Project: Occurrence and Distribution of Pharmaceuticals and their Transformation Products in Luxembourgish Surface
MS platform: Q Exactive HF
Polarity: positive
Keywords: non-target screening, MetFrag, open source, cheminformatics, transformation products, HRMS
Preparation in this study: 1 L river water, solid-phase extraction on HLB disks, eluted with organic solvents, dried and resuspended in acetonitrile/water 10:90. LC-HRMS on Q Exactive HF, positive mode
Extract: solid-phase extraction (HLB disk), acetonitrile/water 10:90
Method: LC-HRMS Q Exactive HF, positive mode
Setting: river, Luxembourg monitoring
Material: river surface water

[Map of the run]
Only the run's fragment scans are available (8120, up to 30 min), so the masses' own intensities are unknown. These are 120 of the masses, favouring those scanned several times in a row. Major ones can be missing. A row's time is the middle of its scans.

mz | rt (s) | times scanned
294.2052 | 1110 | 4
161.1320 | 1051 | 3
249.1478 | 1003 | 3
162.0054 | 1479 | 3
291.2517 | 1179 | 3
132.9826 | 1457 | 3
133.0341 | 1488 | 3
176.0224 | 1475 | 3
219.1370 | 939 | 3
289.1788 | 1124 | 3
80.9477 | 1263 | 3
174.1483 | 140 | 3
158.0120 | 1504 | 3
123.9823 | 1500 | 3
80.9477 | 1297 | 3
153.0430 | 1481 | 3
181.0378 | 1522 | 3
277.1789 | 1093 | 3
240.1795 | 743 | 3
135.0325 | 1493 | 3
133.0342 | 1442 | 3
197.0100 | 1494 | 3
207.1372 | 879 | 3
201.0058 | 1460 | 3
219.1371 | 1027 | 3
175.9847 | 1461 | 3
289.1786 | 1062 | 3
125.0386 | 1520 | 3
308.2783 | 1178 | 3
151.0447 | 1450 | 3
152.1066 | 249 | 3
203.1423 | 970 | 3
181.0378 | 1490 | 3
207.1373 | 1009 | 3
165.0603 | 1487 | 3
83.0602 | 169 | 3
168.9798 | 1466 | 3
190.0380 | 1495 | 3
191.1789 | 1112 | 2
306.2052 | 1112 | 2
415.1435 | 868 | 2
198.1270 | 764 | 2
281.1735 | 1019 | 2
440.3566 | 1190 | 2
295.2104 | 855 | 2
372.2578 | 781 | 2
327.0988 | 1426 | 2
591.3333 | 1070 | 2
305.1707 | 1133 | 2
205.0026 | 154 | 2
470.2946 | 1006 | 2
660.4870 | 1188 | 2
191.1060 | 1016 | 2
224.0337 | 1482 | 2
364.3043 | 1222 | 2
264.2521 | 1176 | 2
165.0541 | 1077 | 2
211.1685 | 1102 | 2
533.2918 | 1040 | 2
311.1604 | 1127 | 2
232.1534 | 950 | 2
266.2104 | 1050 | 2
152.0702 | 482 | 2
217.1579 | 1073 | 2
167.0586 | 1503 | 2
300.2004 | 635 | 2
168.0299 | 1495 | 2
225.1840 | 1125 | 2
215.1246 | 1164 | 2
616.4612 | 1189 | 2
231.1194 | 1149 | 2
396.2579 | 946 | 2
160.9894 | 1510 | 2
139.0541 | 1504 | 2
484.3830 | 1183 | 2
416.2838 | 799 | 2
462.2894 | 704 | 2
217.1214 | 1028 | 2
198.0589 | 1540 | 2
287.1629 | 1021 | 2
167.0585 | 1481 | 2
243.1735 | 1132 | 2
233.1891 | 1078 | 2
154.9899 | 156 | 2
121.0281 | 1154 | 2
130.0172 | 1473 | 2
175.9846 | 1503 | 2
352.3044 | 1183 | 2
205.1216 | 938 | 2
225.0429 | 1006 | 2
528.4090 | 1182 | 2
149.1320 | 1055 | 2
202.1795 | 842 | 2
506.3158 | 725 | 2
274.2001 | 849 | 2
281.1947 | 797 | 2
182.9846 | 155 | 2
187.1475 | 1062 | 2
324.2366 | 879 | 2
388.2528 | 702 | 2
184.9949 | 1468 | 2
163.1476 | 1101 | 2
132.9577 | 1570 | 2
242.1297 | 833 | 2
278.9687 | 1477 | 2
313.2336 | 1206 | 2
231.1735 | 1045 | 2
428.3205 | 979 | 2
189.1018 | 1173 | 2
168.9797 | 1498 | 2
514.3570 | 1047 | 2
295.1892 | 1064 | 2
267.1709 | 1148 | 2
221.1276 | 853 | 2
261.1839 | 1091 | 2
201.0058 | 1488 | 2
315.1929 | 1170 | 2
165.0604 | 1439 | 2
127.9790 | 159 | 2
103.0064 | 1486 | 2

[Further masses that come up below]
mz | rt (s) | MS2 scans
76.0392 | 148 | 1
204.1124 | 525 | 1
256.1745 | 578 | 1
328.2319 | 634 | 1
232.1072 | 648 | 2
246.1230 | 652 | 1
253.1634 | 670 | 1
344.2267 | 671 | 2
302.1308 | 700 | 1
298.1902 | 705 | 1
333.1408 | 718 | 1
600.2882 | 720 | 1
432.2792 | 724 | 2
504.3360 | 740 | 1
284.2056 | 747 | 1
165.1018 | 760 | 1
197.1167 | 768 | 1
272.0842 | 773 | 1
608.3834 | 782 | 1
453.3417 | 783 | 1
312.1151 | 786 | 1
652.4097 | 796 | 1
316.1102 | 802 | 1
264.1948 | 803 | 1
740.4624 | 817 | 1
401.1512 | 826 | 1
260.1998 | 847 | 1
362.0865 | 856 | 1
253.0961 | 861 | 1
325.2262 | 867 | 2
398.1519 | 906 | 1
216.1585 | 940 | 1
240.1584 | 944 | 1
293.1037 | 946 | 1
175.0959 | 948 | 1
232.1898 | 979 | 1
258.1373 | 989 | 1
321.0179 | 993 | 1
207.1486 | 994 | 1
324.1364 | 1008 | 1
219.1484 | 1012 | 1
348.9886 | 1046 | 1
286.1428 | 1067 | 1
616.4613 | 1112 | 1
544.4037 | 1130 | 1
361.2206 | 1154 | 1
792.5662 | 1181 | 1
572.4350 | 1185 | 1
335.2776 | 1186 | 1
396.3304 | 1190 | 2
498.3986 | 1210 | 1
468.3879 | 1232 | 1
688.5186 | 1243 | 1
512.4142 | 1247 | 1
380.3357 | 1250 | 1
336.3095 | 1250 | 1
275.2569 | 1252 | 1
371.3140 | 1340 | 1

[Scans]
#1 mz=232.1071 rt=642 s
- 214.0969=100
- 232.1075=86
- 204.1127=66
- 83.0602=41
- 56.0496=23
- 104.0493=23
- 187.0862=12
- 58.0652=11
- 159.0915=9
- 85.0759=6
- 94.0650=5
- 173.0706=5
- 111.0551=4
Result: C12H13N3O2, seen as [M+H]+. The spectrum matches 4-Formylaminoantipyrine, c1cccc(-n2c(=O)c(NC=O)c(C)n2C)c1 (MSI level 2). Regioisomers cannot be ruled out by MS2.
Peaks:
232.1075: C12H14N3O2+ precursor
214.0969: C12H12N3O+
204.1127: C11H14N3O+
187.0862: C11H11N2O+
173.0706: C10H9N2O+
159.0915: C10H11N2+
111.0551: C5H7N2O+
104.0493: C7H6N+
94.0650: C6H8N+
85.0759: C4H9N2+
83.0602: C4H7N2+
56.0496: C3H6N+

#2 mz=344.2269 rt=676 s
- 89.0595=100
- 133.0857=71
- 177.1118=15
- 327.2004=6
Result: Likely heptaethylene glycol, OCCOCCOCCOCCOCCOCCOCCO (C14H30O8, [M+NH4]+). (p = 0.80). Likely class: Organooxygen compounds.
Peaks:
327.2004: C14H31O8+
177.1118: C8H17O4+ (*CCOCCOCCOCCO)
133.0857: C6H13O3+ (*CCOCCOCCO)
89.0595: C4H9O2+ (*CCOCCO)
Chance of each structure for C14H30O8 [M+NH4]+:
heptaethylene glycol, OCCOCCOCCOCCOCCOCCOCCO: 0.80
other: 0.20

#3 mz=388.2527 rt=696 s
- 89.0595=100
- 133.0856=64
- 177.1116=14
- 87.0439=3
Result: Likely Octaethylene glycol, OCCOCCOCCOCCOCCOCCOCCOCCO (C16H34O9, [M+NH4]+). (p = 0.88). Likely class: Organooxygen compounds.
Peaks:
177.1116: C8H17O4+ (*CCOCCOCCOCCO)
133.0856: C6H13O3+ (*CCOCCOCCO)
89.0595: C4H9O2+ (*CCOCCO)
Chance of each structure for C16H34O9 [M+NH4]+:
Octaethylene glycol, OCCOCCOCCOCCOCCOCCOCCOCCO: 0.88
other: 0.12

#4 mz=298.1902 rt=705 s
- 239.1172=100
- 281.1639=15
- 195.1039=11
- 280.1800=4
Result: Likely mono-isopropyl-disopyramide, CC(C)NCCC(C(N)=O)(c1ccccc1)c1ccccn1 (C18H23N3O, [M+H]+). (p = 0.79). Likely class: Pyridines and derivatives.
Peaks:
281.1639: C18H21N2O+
280.1800: C18H22N3+
239.1172: C15H15N2O+ (*CCC(C(N)=O)(c1ccccc1)c1ccccn1)
195.1039: C14H13N+•
Chance of each structure for C18H23N3O [M+H]+:
mono-isopropyl-disopyramide, CC(C)NCCC(C(N)=O)(c1ccccc1)c1ccccn1: 0.79
other: 0.21

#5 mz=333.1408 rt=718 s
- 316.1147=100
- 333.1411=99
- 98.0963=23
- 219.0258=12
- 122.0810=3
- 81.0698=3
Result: Tentatively Flecainide meta-O-dealkylated, O=C(NCC1CCCCN1)c1cc(O)ccc1OCC(F)(F)F (C15H19F3N2O3, [M+H]+). (p = 0.69). Likely class: Benzene and substituted derivatives.
Peaks:
333.1411: C15H20F3N2O3+ precursor
316.1147: C15H17F3NO3+
219.0258: C9H6F3O3+
98.0963: C6H12N+
Chance of each structure for C15H19F3N2O3 [M+H]+:
Flecainide meta-O-dealkylated, O=C(NCC1CCCCN1)c1cc(O)ccc1OCC(F)(F)F: 0.69
other: 0.31

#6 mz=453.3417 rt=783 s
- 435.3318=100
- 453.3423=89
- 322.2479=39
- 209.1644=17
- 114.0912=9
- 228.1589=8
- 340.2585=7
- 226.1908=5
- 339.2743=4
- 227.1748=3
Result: Tentatively O=C1CCCCCNC(=O)CCCCCNC(=O)CCCCCNC(=O)CCCCCN1 (C24H44N4O4, [M+H]+). (p = 0.64).
Peaks:
453.3423: C24H45N4O4+ precursor
435.3318: C24H43N4O3+
340.2585: C18H34N3O3+
322.2479: C18H32N3O2+
228.1589: C12H22NO3+
226.1908: C12H24N3O+
209.1644: C12H21N2O+
114.0912: C6H12NO+
Chance of each structure for C24H44N4O4 [M+H]+:
O=C1CCCCCNC(=O)CCCCCNC(=O)CCCCCNC(=O)CCCCCN1: 0.64
other: 0.36

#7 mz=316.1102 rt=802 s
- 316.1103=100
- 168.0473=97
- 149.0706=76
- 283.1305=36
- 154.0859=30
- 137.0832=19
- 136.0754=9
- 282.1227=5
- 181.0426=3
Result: Level 2: Omeprazole 4-desmethylthioether | C16H17N3O2S | [M+H]+ | c1(CSc2nc3cc(OC)ccc3[nH]2)ncc(C)c(O)c1C. Compound class: Organoheterocyclic compounds > Benzimidazoles.
Peaks:
316.1103: C16H18N3O2S+ precursor
283.1305: C16H17N3O2+•
282.1227: C16H16N3O2+
168.0473: C8H10NOS+ (*SCc1ncc(C)c(O)c1C)
149.0706: C8H9N2O+ (*c1nc2cc(OC)ccc2[nH]1)
137.0832: C8H11NO+•
136.0754: C8H10NO+ (*Cc1ncc(C)c(O)c1C)

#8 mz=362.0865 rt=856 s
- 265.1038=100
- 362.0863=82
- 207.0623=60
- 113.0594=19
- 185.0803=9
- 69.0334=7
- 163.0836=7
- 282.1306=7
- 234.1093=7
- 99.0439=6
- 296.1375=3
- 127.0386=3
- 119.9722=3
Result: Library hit: topiramate; C12H21NO8S; [M+Na]+; CC1(C)OC2COC3(COS(N)(=O)=O)OC(C)(C)OC3C2O1. A positional isomer or stereoisomer could give the same spectrum.
Peaks:
362.0863: C12H21NNaO8S+ precursor
282.1306: C12H21NNaO5+
265.1038: C12H18NaO5+
207.0623: C9H12NaO4+
185.0803: C9H13O4+
127.0386: C6H7O3+
113.0594: C6H9O2+
99.0439: C5H7O2+
69.0334: C4H5O+

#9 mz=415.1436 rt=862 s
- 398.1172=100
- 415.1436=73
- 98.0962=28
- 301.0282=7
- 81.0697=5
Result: flecainide, O=C(NCC1CCCCN1)c1cc(OCC(F)(F)F)ccc1OCC(F)(F)F; C17H20F6N2O3, [M+H]+. No standard was run. (p = 0.95).
Peaks:
415.1436: C17H21F6N2O3+ precursor
398.1172: C17H18F6NO3+
301.0282: C11H7F6O3+ (*C(=O)c1cc(OCC(F)(F)F)ccc1OCC(F)(F)F)
98.0962: C6H12N+ (*CC1CCCCN1)
81.0697: C6H9+
Chance of each structure for C17H20F6N2O3 [M+H]+:
flecainide, O=C(NCC1CCCCN1)c1cc(OCC(F)(F)F)ccc1OCC(F)(F)F: 0.95
other: 0.05

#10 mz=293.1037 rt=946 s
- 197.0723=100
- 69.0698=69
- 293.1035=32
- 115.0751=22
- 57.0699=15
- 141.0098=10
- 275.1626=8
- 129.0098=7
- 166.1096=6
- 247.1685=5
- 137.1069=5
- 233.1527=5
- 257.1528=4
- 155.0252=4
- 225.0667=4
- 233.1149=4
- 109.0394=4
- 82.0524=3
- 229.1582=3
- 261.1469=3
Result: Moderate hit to Climbazole, CC(C)(C)C(=O)C(Oc1ccc(Cl)cc1)n1ccnc1; C15H17ClN2O2 as [M+H]+. The formula is firmer than the structure. Belongs to Benzenoids > Phenol ethers.
Peaks:
293.1035: C15H18ClN2O2+ precursor
225.0667: C12H14ClO2+
197.0723: C11H14ClO+
155.0252: C8H8ClO+
141.0098: C7H6ClO+
137.1069: C8H13N2+
129.0098: C6H6ClO+
115.0751: C6H11O2+
109.0394: C5H5N2O+
69.0698: C5H9+
57.0699: C4H9+

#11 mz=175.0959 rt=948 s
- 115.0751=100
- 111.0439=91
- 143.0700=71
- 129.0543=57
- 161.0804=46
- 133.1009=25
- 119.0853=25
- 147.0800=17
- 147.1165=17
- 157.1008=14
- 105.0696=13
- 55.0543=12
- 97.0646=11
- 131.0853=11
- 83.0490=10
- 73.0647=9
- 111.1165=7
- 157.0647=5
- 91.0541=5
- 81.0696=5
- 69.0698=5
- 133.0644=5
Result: Likely Dimethyl adipate, COC(=O)CCCCC(=O)OC (C8H14O4, [M+H]+). (p = 0.73).
Peaks:
161.0804: C7H13O4+
143.0700: C7H11O3+
129.0543: C6H9O3+
115.0751: C6H11O2+ (*CCCCC(=O)OC)
111.0439: C6H7O2+
97.0646: C6H9O+
91.0541: C7H7+
83.0490: C5H7O+
81.0696: C6H9+
73.0647: C4H9O+
69.0698: C5H9+
55.0543: C4H7+
Chance of each structure for C8H14O4 [M+H]+:
Dimethyl adipate, COC(=O)CCCCC(=O)OC: 0.73
other: 0.27

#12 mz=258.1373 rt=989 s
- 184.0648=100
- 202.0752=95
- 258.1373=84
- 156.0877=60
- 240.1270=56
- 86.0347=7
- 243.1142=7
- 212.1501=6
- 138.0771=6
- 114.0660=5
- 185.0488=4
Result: Terbutrynesulfoxide, C10H19N5OS, [M+H]+, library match (level 2). SMILES CCNc1nc(NC(C)(C)C)nc(S(C)=O)n1 Stereochemistry is not determined.
Peaks:
258.1373: C10H20N5OS+ precursor
240.1270: C10H18N5S+
212.1501: C9H18N5O+
202.0752: C6H12N5OS+ (*Nc1nc(NCC)nc(S(C)=O)n1)
185.0488: C6H9N4OS+ (*c1nc(NCC)nc(S(C)=O)n1)
184.0648: C6H10N5S+
156.0877: C5H10N5O+
138.0771: C5H8N5+
114.0660: C4H8N3O+

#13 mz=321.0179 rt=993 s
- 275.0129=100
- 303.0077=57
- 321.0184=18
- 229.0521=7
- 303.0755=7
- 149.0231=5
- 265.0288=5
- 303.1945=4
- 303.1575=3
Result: Likely lorazepam, O=C1Nc2ccc(Cl)cc2C(c2ccccc2Cl)=NC1O (C15H10Cl2N2O2, [M+H]+). (p = 0.72).
Peaks:
321.0184: C15H11Cl2N2O2+ precursor
303.0077: C15H9Cl2N2O+
275.0129: C14H9Cl2N2+
265.0288: C13H11Cl2N2+
229.0521: C13H10ClN2+
Chance of each structure for C15H10Cl2N2O2 [M+H]+:
lorazepam, O=C1Nc2ccc(Cl)cc2C(c2ccccc2Cl)=NC1O: 0.72
3,7-dichloro-4-hydroxy-5-phenyl-3H-1,4-benzodiazepin-2-one, O=C1N=c2ccc(Cl)cc2=C(c2ccccc2)N(O)C1Cl: 0.08
O=C1Cc2ccc(Cl)nc2C(c2ccccc2Cl)=NC1O: 0.05
O=C1C(O)N=C(c2ccccc2Cl)c2ccccc2N1Cl: 0.03
other: 0.12

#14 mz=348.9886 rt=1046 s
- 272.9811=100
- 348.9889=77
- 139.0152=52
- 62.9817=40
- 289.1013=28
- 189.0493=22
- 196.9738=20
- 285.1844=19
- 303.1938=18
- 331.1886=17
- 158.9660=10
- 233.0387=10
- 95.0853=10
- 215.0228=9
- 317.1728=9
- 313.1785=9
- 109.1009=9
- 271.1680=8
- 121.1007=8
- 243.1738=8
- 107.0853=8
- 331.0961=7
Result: [M+Na]+ of C9H18Cl3O4P; probably Tris(1-chloro-2-propyl)phosphate, CC(CCl)OP(=O)(OC(C)CCl)OC(C)CCl or a near isomer.

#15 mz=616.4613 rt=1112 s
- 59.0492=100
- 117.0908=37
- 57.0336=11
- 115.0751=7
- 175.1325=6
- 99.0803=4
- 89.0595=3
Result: Likely PPG (10), CC(O)COC(C)COC(C)COC(C)COC(C)COC(C)COC(C)COC(C)COC(C)COC(C)CO (C30H62O11, [M+NH4]+). (p = 0.81). Likely class: Organooxygen compounds.
Peaks:
175.1325: C9H19O3+
117.0908: C6H13O2+
115.0751: C6H11O2+
59.0492: C3H7O+
57.0336: C3H5O+
Chance of each structure for C30H62O11 [M+NH4]+:
PPG (10), CC(O)COC(C)COC(C)COC(C)COC(C)COC(C)COC(C)COC(C)COC(C)COC(C)CO: 0.81
CC(O)COC(C)COC(C)COC(C)COC(C)COCC(C)OCC(C)OCC(C)OCC(C)OCC(C)O: 0.06
other: 0.13

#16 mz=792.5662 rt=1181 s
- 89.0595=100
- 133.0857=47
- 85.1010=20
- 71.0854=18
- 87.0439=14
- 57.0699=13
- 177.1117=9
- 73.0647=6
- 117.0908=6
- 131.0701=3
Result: [M+NH4]+ of C38H78O15; probably CCCCCCCCCCOCCOCCOCCOCCOCCOCCOCCOCCOCCOCCOCCOCCOCCOCCO or a near isomer. (p = 0.71). Likely class: Organooxygen compounds.
Peaks:
177.1117: C8H17O4+
133.0857: C6H13O3+
117.0908: C6H13O2+
89.0595: C4H9O2+
87.0439: C4H7O2+
85.1010: C6H13+
73.0647: C4H9O+
71.0854: C5H11+
57.0699: C4H9+

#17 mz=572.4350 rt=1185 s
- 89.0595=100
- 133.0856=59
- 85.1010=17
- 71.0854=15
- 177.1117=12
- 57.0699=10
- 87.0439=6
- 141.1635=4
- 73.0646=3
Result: Tentatively CCCCCCCCCCOCCOCCOCCOCCOCCOCCOCCOCCOCCO or a related isomer (C28H58O10, [M+NH4]+). (p = 0.54).
Peaks:
177.1117: C8H17O4+
133.0856: C6H13O3+
89.0595: C4H9O2+
87.0439: C4H7O2+
85.1010: C6H13+
71.0854: C5H11+
57.0699: C4H9+

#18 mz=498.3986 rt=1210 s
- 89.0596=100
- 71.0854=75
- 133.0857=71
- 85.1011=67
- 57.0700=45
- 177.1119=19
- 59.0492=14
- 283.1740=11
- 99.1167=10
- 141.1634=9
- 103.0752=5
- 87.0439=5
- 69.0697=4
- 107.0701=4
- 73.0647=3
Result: Tentatively CCCCCCCCCCCOCCOCCOCCOCCOCCOCCOCCO or a related isomer (C25H52O8, [M+NH4]+). (p = 0.52). Likely class: Organooxygen compounds.
Peaks:
283.1740: C12H27O7+
177.1119: C8H17O4+
141.1634: C10H21+
133.0857: C6H13O3+
103.0752: C5H11O2+
99.1167: C7H15+
89.0596: C4H9O2+
87.0439: C4H7O2+
85.1011: C6H13+
71.0854: C5H11+
59.0492: C3H7O+
57.0700: C4H9+

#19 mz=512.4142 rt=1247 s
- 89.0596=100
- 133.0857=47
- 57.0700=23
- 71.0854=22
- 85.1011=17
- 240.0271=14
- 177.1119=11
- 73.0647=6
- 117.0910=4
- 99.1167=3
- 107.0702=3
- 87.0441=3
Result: Tentatively Dodecylheptaglycol, CCCCCCCCCCCCOCCOCCOCCOCCOCCOCCOCCO or a related isomer (C26H54O8, [M+NH4]+). (p = 0.53). Likely class: Organooxygen compounds.
Peaks:
177.1119: C8H17O4+
133.0857: C6H13O3+
117.0910: C6H13O2+
89.0596: C4H9O2+
85.1011: C6H13+
73.0647: C4H9O+
71.0854: C5H11+
57.0700: C4H9+

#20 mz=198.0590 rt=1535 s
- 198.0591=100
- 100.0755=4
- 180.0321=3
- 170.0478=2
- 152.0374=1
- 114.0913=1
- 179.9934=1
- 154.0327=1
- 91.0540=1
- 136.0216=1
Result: Tentatively 2-morpholin-4-ylethanesulfonyl fluoride, O=S(=O)(F)CCN1CCOCC1 or a related isomer (C6H12FNO3S, [M+H]+). (p = 0.52).
Peaks:
198.0591: C6H13FNO3S+ precursor
154.0327: C4H9FNO2S+
152.0374: C4H10NO3S+
136.0216: C4H7FNOS+
114.0913: C6H12NO+
100.0755: C5H10NO+
Chance of each structure for C6H12FNO3S [M+H]+:
2-morpholin-4-ylethanesulfonyl fluoride, O=S(=O)(F)CCN1CCOCC1: 0.42
other: 0.58

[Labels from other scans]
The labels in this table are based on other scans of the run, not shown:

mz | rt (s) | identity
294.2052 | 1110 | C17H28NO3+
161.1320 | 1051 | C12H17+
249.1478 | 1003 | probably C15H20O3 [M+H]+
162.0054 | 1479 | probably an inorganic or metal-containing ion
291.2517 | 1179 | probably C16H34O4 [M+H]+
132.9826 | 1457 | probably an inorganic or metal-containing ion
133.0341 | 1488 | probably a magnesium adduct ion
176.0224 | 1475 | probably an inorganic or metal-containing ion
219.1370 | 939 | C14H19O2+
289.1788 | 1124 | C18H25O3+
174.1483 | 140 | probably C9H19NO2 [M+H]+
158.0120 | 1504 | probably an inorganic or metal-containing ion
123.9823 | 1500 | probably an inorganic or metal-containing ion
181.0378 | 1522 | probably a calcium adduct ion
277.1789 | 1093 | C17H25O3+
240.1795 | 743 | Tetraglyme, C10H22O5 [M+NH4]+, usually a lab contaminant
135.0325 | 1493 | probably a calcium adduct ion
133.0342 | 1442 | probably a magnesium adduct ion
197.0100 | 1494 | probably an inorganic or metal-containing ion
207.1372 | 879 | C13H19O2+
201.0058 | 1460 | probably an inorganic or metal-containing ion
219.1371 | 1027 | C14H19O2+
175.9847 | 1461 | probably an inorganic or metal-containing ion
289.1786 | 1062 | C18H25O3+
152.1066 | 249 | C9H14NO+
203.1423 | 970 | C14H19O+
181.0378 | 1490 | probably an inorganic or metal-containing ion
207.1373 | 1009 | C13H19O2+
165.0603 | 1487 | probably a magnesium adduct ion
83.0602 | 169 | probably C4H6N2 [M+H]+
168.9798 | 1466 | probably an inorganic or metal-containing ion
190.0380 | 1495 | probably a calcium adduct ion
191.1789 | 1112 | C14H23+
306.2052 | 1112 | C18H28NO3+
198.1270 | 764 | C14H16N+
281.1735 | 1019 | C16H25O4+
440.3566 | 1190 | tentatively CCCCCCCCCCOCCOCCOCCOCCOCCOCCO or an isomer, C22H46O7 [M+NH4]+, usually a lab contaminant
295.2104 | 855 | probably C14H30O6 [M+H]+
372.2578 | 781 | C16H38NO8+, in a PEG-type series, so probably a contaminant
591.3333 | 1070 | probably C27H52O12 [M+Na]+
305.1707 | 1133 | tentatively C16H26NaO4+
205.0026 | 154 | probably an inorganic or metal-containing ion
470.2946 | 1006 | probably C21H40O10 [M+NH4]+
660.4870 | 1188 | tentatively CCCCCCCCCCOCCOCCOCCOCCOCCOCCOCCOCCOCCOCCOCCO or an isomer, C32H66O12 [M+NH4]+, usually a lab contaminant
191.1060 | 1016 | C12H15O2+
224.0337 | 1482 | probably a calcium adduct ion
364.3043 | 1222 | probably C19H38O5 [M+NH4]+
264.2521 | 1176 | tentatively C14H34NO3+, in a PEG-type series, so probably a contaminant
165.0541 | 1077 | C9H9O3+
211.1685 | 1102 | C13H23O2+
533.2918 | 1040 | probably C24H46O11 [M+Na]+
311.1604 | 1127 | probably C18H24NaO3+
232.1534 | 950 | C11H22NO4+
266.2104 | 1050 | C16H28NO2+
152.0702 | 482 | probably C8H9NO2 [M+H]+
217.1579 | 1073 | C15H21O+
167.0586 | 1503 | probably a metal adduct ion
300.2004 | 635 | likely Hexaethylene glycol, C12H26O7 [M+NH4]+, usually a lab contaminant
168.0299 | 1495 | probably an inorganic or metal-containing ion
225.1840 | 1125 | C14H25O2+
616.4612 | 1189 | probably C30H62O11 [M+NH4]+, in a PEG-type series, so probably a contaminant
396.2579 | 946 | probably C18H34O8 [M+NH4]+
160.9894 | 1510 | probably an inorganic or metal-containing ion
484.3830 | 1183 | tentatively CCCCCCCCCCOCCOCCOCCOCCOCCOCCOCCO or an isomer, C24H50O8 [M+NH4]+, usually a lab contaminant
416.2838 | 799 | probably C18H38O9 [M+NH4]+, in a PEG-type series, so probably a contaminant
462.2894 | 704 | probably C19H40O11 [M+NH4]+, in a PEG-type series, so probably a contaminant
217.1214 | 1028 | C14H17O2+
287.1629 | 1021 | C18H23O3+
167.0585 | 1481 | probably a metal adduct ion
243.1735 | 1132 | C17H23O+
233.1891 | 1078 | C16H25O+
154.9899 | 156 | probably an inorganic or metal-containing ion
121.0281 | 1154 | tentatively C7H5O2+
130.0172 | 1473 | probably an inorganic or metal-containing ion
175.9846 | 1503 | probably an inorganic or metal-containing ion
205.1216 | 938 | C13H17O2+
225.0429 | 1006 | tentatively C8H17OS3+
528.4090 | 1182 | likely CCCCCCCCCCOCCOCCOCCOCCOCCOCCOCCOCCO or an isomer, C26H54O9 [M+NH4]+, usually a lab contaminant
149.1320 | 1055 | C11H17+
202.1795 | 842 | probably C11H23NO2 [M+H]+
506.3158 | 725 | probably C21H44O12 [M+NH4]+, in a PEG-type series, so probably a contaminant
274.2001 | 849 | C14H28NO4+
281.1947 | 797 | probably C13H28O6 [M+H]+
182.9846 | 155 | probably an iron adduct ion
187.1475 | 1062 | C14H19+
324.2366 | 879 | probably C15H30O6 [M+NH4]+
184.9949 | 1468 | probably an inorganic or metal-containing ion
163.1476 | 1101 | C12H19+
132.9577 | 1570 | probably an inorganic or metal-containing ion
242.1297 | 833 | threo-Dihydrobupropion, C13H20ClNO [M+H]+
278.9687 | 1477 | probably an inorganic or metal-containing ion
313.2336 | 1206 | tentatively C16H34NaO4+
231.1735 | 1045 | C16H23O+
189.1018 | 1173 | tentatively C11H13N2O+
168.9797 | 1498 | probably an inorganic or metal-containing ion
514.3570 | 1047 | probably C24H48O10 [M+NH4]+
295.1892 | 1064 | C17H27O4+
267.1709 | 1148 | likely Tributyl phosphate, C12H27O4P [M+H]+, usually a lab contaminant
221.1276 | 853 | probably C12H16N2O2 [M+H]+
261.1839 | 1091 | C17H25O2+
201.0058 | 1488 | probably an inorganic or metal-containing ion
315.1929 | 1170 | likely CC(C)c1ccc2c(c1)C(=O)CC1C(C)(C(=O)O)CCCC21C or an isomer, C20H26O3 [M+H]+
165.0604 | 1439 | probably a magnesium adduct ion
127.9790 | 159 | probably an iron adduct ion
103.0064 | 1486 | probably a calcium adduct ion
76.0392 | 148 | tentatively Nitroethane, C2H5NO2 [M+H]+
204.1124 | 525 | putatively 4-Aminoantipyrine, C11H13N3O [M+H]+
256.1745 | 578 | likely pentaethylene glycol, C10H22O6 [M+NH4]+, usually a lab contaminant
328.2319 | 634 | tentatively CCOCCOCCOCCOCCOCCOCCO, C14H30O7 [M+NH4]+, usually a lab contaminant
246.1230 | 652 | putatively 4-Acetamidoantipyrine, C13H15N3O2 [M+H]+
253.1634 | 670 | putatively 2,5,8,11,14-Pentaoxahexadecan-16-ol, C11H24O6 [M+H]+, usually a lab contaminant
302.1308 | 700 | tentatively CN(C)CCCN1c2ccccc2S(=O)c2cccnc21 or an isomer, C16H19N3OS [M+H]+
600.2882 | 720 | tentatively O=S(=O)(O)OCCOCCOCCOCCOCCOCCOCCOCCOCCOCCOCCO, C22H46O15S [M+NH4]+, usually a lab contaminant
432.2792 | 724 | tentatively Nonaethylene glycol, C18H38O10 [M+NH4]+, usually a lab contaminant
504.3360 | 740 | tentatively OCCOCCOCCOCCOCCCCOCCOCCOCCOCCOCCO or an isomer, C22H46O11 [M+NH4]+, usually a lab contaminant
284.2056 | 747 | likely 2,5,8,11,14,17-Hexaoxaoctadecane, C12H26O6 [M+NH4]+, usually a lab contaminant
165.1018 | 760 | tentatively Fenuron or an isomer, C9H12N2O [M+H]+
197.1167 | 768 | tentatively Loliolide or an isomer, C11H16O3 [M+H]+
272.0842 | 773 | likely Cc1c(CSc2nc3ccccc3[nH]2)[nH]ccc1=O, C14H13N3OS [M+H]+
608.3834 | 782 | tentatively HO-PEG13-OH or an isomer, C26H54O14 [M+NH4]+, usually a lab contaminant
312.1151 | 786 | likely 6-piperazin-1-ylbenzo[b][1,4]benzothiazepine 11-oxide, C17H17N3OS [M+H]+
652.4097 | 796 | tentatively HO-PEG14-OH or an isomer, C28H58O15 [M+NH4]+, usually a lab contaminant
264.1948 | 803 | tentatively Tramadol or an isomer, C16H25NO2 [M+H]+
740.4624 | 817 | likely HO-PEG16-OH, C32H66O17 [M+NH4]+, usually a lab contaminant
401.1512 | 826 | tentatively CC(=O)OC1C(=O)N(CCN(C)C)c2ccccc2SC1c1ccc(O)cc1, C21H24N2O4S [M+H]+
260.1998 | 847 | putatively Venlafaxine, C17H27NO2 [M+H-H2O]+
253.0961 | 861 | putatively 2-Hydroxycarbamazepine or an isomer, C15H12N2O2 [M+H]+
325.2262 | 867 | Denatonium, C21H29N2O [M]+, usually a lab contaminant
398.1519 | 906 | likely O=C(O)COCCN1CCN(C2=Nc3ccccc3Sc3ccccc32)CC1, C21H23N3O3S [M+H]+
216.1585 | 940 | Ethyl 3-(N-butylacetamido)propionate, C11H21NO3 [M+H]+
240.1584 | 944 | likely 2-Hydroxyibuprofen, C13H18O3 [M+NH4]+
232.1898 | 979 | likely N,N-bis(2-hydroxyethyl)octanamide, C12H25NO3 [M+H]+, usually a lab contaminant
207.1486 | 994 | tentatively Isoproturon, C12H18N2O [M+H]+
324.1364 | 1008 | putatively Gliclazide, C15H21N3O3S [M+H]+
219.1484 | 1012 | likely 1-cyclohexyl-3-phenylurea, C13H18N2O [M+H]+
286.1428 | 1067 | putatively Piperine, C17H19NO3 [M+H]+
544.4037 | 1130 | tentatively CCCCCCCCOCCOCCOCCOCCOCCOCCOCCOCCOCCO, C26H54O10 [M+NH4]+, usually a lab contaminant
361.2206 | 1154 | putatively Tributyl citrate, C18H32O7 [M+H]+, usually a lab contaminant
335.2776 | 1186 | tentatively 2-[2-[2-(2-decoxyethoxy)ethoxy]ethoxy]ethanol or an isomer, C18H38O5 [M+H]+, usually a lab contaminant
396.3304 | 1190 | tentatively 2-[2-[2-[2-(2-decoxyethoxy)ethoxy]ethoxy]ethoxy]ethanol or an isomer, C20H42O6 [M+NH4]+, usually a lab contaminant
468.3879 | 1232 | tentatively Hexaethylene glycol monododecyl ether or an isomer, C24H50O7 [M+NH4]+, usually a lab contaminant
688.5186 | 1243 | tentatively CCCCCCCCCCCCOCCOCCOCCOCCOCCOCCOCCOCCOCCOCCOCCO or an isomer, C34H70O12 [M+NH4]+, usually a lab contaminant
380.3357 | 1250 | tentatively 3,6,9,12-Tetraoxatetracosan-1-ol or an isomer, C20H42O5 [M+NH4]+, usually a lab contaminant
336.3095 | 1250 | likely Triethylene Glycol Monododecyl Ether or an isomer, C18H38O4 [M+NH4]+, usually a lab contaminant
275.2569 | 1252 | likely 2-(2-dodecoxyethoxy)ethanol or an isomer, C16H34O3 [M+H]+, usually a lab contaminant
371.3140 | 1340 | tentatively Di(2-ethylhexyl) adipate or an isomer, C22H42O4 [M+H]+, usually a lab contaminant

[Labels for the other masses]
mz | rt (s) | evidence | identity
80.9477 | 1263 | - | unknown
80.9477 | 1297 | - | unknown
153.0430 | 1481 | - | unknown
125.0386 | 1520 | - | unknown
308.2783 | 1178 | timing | probably [M+NH4]+ of the molecule that gives 291.2517 (C16H34O4)
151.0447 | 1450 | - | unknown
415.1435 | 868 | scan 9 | flecainide, C17H20F6N2O3 [M+H]+
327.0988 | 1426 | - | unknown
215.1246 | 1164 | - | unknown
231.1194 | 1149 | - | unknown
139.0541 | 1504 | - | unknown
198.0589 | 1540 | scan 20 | tentatively 2-morpholin-4-ylethanesulfonyl fluoride or an isomer, C6H12FNO3S [M+H]+
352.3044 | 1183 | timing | probably [M+NH4]+ of the molecule that gives 335.2776 (C18H38O5), usually a lab contaminant
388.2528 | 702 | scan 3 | likely Octaethylene glycol, C16H34O9 [M+NH4]+, usually a lab contaminant
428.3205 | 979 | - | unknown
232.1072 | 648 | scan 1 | putatively 4-Formylaminoantipyrine, C12H13N3O2 [M+H]+
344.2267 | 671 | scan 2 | likely heptaethylene glycol, C14H30O8 [M+NH4]+, usually a lab contaminant
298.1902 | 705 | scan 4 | likely mono-isopropyl-disopyramide, C18H23N3O [M+H]+
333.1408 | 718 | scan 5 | tentatively Flecainide meta-O-dealkylated, C15H19F3N2O3 [M+H]+
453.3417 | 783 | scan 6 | tentatively O=C1CCCCCNC(=O)CCCCCNC(=O)CCCCCNC(=O)CCCCCN1, C24H44N4O4 [M+H]+, usually a lab contaminant
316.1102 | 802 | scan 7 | putatively Omeprazole 4-desmethylthioether, C16H17N3O2S [M+H]+
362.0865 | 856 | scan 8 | putatively topiramate or an isomer, C12H21NO8S [M+Na]+
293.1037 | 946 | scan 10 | tentatively Climbazole or an isomer, C15H17ClN2O2 [M+H]+
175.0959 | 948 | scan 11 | likely Dimethyl adipate, C8H14O4 [M+H]+, usually a lab contaminant
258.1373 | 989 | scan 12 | putatively Terbutrynesulfoxide, C10H19N5OS [M+H]+
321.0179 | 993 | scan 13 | likely lorazepam, C15H10Cl2N2O2 [M+H]+
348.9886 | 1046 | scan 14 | likely Tris(1-chloro-2-propyl)phosphate or an isomer, C9H18Cl3O4P [M+Na]+, usually a lab contaminant
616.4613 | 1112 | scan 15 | likely PPG (10), C30H62O11 [M+NH4]+, usually a lab contaminant
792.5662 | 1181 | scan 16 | likely CCCCCCCCCCOCCOCCOCCOCCOCCOCCOCCOCCOCCOCCOCCOCCOCCOCCO or an isomer, C38H78O15 [M+NH4]+, usually a lab contaminant
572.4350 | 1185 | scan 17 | tentatively CCCCCCCCCCOCCOCCOCCOCCOCCOCCOCCOCCOCCO or an isomer, C28H58O10 [M+NH4]+, usually a lab contaminant
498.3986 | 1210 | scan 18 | tentatively CCCCCCCCCCCOCCOCCOCCOCCOCCOCCOCCO or an isomer, C25H52O8 [M+NH4]+, usually a lab contaminant
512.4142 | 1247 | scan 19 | tentatively Dodecylheptaglycol or an isomer, C26H54O8 [M+NH4]+, usually a lab contaminant

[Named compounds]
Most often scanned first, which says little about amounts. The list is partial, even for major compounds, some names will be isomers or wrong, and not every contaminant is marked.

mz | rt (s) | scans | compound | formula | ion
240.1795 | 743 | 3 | Tetraglyme, usually a lab contaminant | C10H22O5 | [M+NH4]+
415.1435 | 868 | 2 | flecainide | C17H20F6N2O3 | [M+H]+
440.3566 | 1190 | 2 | tentatively CCCCCCCCCCOCCOCCOCCOCCOCCOCCO or an isomer, usually a lab contaminant | C22H46O7 | [M+NH4]+
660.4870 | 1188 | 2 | tentatively CCCCCCCCCCOCCOCCOCCOCCOCCOCCOCCOCCOCCOCCOCCO or an isomer, usually a lab contaminant | C32H66O12 | [M+NH4]+
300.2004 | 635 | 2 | likely Hexaethylene glycol, usually a lab contaminant | C12H26O7 | [M+NH4]+
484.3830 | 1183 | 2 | tentatively CCCCCCCCCCOCCOCCOCCOCCOCCOCCOCCO or an isomer, usually a lab contaminant | C24H50O8 | [M+NH4]+
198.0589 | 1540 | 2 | tentatively 2-morpholin-4-ylethanesulfonyl fluoride or an isomer | C6H12FNO3S | [M+H]+
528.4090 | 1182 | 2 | likely CCCCCCCCCCOCCOCCOCCOCCOCCOCCOCCOCCO or an isomer, usually a lab contaminant | C26H54O9 | [M+NH4]+
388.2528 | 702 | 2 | likely Octaethylene glycol, usually a lab contaminant | C16H34O9 | [M+NH4]+
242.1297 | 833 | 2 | threo-Dihydrobupropion | C13H20ClNO | [M+H]+
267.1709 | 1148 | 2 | likely Tributyl phosphate, usually a lab contaminant | C12H27O4P | [M+H]+
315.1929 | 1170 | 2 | likely CC(C)c1ccc2c(c1)C(=O)CC1C(C)(C(=O)O)CCCC21C or an isomer | C20H26O3 | [M+H]+
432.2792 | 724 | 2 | tentatively Nonaethylene glycol, usually a lab contaminant | C18H38O10 | [M+NH4]+
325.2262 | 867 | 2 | Denatonium, usually a lab contaminant | C21H29N2O | [M]+
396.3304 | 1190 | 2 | tentatively 2-[2-[2-[2-(2-decoxyethoxy)ethoxy]ethoxy]ethoxy]ethanol or an isomer, usually a lab contaminant | C20H42O6 | [M+NH4]+
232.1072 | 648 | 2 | putatively 4-Formylaminoantipyrine | C12H13N3O2 | [M+H]+
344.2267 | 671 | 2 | likely heptaethylene glycol, usually a lab contaminant | C14H30O8 | [M+NH4]+
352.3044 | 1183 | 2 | tentatively 2-[2-[2-(2-decoxyethoxy)ethoxy]ethoxy]ethanol or an isomer, usually a lab contaminant | C18H38O5 | probably [M+NH4]+
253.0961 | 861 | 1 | putatively 2-Hydroxycarbamazepine or an isomer | C15H12N2O2 | [M+H]+
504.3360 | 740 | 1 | tentatively OCCOCCOCCOCCOCCCCOCCOCCOCCOCCOCCO or an isomer, usually a lab contaminant | C22H46O11 | [M+NH4]+
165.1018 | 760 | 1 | tentatively Fenuron or an isomer | C9H12N2O | [M+H]+
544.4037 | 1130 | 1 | tentatively CCCCCCCCOCCOCCOCCOCCOCCOCCOCCOCCOCCO, usually a lab contaminant | C26H54O10 | [M+NH4]+
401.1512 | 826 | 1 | tentatively CC(=O)OC1C(=O)N(CCN(C)C)c2ccccc2SC1c1ccc(O)cc1 | C21H24N2O4S | [M+H]+
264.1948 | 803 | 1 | tentatively Tramadol or an isomer | C16H25NO2 | [M+H]+
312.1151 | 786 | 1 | likely 6-piperazin-1-ylbenzo[b][1,4]benzothiazepine 11-oxide | C17H17N3OS | [M+H]+
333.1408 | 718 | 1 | tentatively Flecainide meta-O-dealkylated | C15H19F3N2O3 | [M+H]+
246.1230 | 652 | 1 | putatively 4-Acetamidoantipyrine | C13H15N3O2 | [M+H]+
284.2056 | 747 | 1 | likely 2,5,8,11,14,17-Hexaoxaoctadecane, usually a lab contaminant | C12H26O6 | [M+NH4]+
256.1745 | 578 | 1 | likely pentaethylene glycol, usually a lab contaminant | C10H22O6 | [M+NH4]+
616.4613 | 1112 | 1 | likely PPG (10), usually a lab contaminant | C30H62O11 | [M+NH4]+
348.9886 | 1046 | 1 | likely Tris(1-chloro-2-propyl)phosphate or an isomer, usually a lab contaminant | C9H18Cl3O4P | [M+Na]+
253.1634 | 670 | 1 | putatively 2,5,8,11,14-Pentaoxahexadecan-16-ol, usually a lab contaminant | C11H24O6 | [M+H]+
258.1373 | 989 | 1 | putatively Terbutrynesulfoxide | C10H19N5OS | [M+H]+
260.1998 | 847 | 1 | putatively Venlafaxine | C17H27NO2 | [M+H-H2O]+
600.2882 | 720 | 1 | tentatively O=S(=O)(O)OCCOCCOCCOCCOCCOCCOCCOCCOCCOCCOCCO, usually a lab contaminant | C22H46O15S | [M+NH4]+
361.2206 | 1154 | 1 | putatively Tributyl citrate, usually a lab contaminant | C18H32O7 | [M+H]+
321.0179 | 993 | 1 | likely lorazepam | C15H10Cl2N2O2 | [M+H]+
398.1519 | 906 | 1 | likely O=C(O)COCCN1CCN(C2=Nc3ccccc3Sc3ccccc32)CC1 | C21H23N3O3S | [M+H]+
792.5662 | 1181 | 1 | likely CCCCCCCCCCOCCOCCOCCOCCOCCOCCOCCOCCOCCOCCOCCOCCOCCOCCO or an isomer, usually a lab contaminant | C38H78O15 | [M+NH4]+
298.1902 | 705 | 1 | likely mono-isopropyl-disopyramide | C18H23N3O | [M+H]+
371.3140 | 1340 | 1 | tentatively Di(2-ethylhexyl) adipate or an isomer, usually a lab contaminant | C22H42O4 | [M+H]+
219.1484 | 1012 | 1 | likely 1-cyclohexyl-3-phenylurea | C13H18N2O | [M+H]+
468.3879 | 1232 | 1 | tentatively Hexaethylene glycol monododecyl ether or an isomer, usually a lab contaminant | C24H50O7 | [M+NH4]+
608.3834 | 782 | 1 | tentatively HO-PEG13-OH or an isomer, usually a lab contaminant | C26H54O14 | [M+NH4]+
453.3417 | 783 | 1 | tentatively O=C1CCCCCNC(=O)CCCCCNC(=O)CCCCCNC(=O)CCCCCN1, usually a lab contaminant | C24H44N4O4 | [M+H]+
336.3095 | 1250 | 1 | likely Triethylene Glycol Monododecyl Ether or an isomer, usually a lab contaminant | C18H38O4 | [M+NH4]+
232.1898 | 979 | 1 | likely N,N-bis(2-hydroxyethyl)octanamide, usually a lab contaminant | C12H25NO3 | [M+H]+
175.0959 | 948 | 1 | likely Dimethyl adipate, usually a lab contaminant | C8H14O4 | [M+H]+
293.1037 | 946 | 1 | tentatively Climbazole or an isomer | C15H17ClN2O2 | [M+H]+
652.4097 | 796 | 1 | tentatively HO-PEG14-OH or an isomer, usually a lab contaminant | C28H58O15 | [M+NH4]+
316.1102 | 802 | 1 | putatively Omeprazole 4-desmethylthioether | C16H17N3O2S | [M+H]+
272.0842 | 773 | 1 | likely Cc1c(CSc2nc3ccccc3[nH]2)[nH]ccc1=O | C14H13N3OS | [M+H]+
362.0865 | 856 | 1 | putatively topiramate or an isomer | C12H21NO8S | [M+Na]+
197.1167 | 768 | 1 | tentatively Loliolide or an isomer | C11H16O3 | [M+H]+
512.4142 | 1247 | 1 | tentatively Dodecylheptaglycol or an isomer, usually a lab contaminant | C26H54O8 | [M+NH4]+
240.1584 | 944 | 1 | likely 2-Hydroxyibuprofen | C13H18O3 | [M+NH4]+
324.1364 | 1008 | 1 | putatively Gliclazide | C15H21N3O3S | [M+H]+
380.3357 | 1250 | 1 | tentatively 3,6,9,12-Tetraoxatetracosan-1-ol or an isomer, usually a lab contaminant | C20H42O5 | [M+NH4]+
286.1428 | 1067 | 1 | putatively Piperine | C17H19NO3 | [M+H]+
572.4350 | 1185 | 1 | tentatively CCCCCCCCCCOCCOCCOCCOCCOCCOCCOCCOCCOCCO or an isomer, usually a lab contaminant | C28H58O10 | [M+NH4]+
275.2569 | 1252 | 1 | likely 2-(2-dodecoxyethoxy)ethanol or an isomer, usually a lab contaminant | C16H34O3 | [M+H]+
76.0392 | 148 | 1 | tentatively Nitroethane | C2H5NO2 | [M+H]+
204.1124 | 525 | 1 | putatively 4-Aminoantipyrine | C11H13N3O | [M+H]+
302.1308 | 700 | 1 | tentatively CN(C)CCCN1c2ccccc2S(=O)c2cccnc21 or an isomer | C16H19N3OS | [M+H]+
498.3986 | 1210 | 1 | tentatively CCCCCCCCCCCOCCOCCOCCOCCOCCOCCOCCO or an isomer, usually a lab contaminant | C25H52O8 | [M+NH4]+
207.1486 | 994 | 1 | tentatively Isoproturon | C12H18N2O | [M+H]+
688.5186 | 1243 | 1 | tentatively CCCCCCCCCCCCOCCOCCOCCOCCOCCOCCOCCOCCOCCOCCOCCO or an isomer, usually a lab contaminant | C34H70O12 | [M+NH4]+
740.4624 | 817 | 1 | likely HO-PEG16-OH, usually a lab contaminant | C32H66O17 | [M+NH4]+
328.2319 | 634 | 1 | tentatively CCOCCOCCOCCOCCOCCOCCO, usually a lab contaminant | C14H30O7 | [M+NH4]+
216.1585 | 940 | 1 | Ethyl 3-(N-butylacetamido)propionate | C11H21NO3 | [M+H]+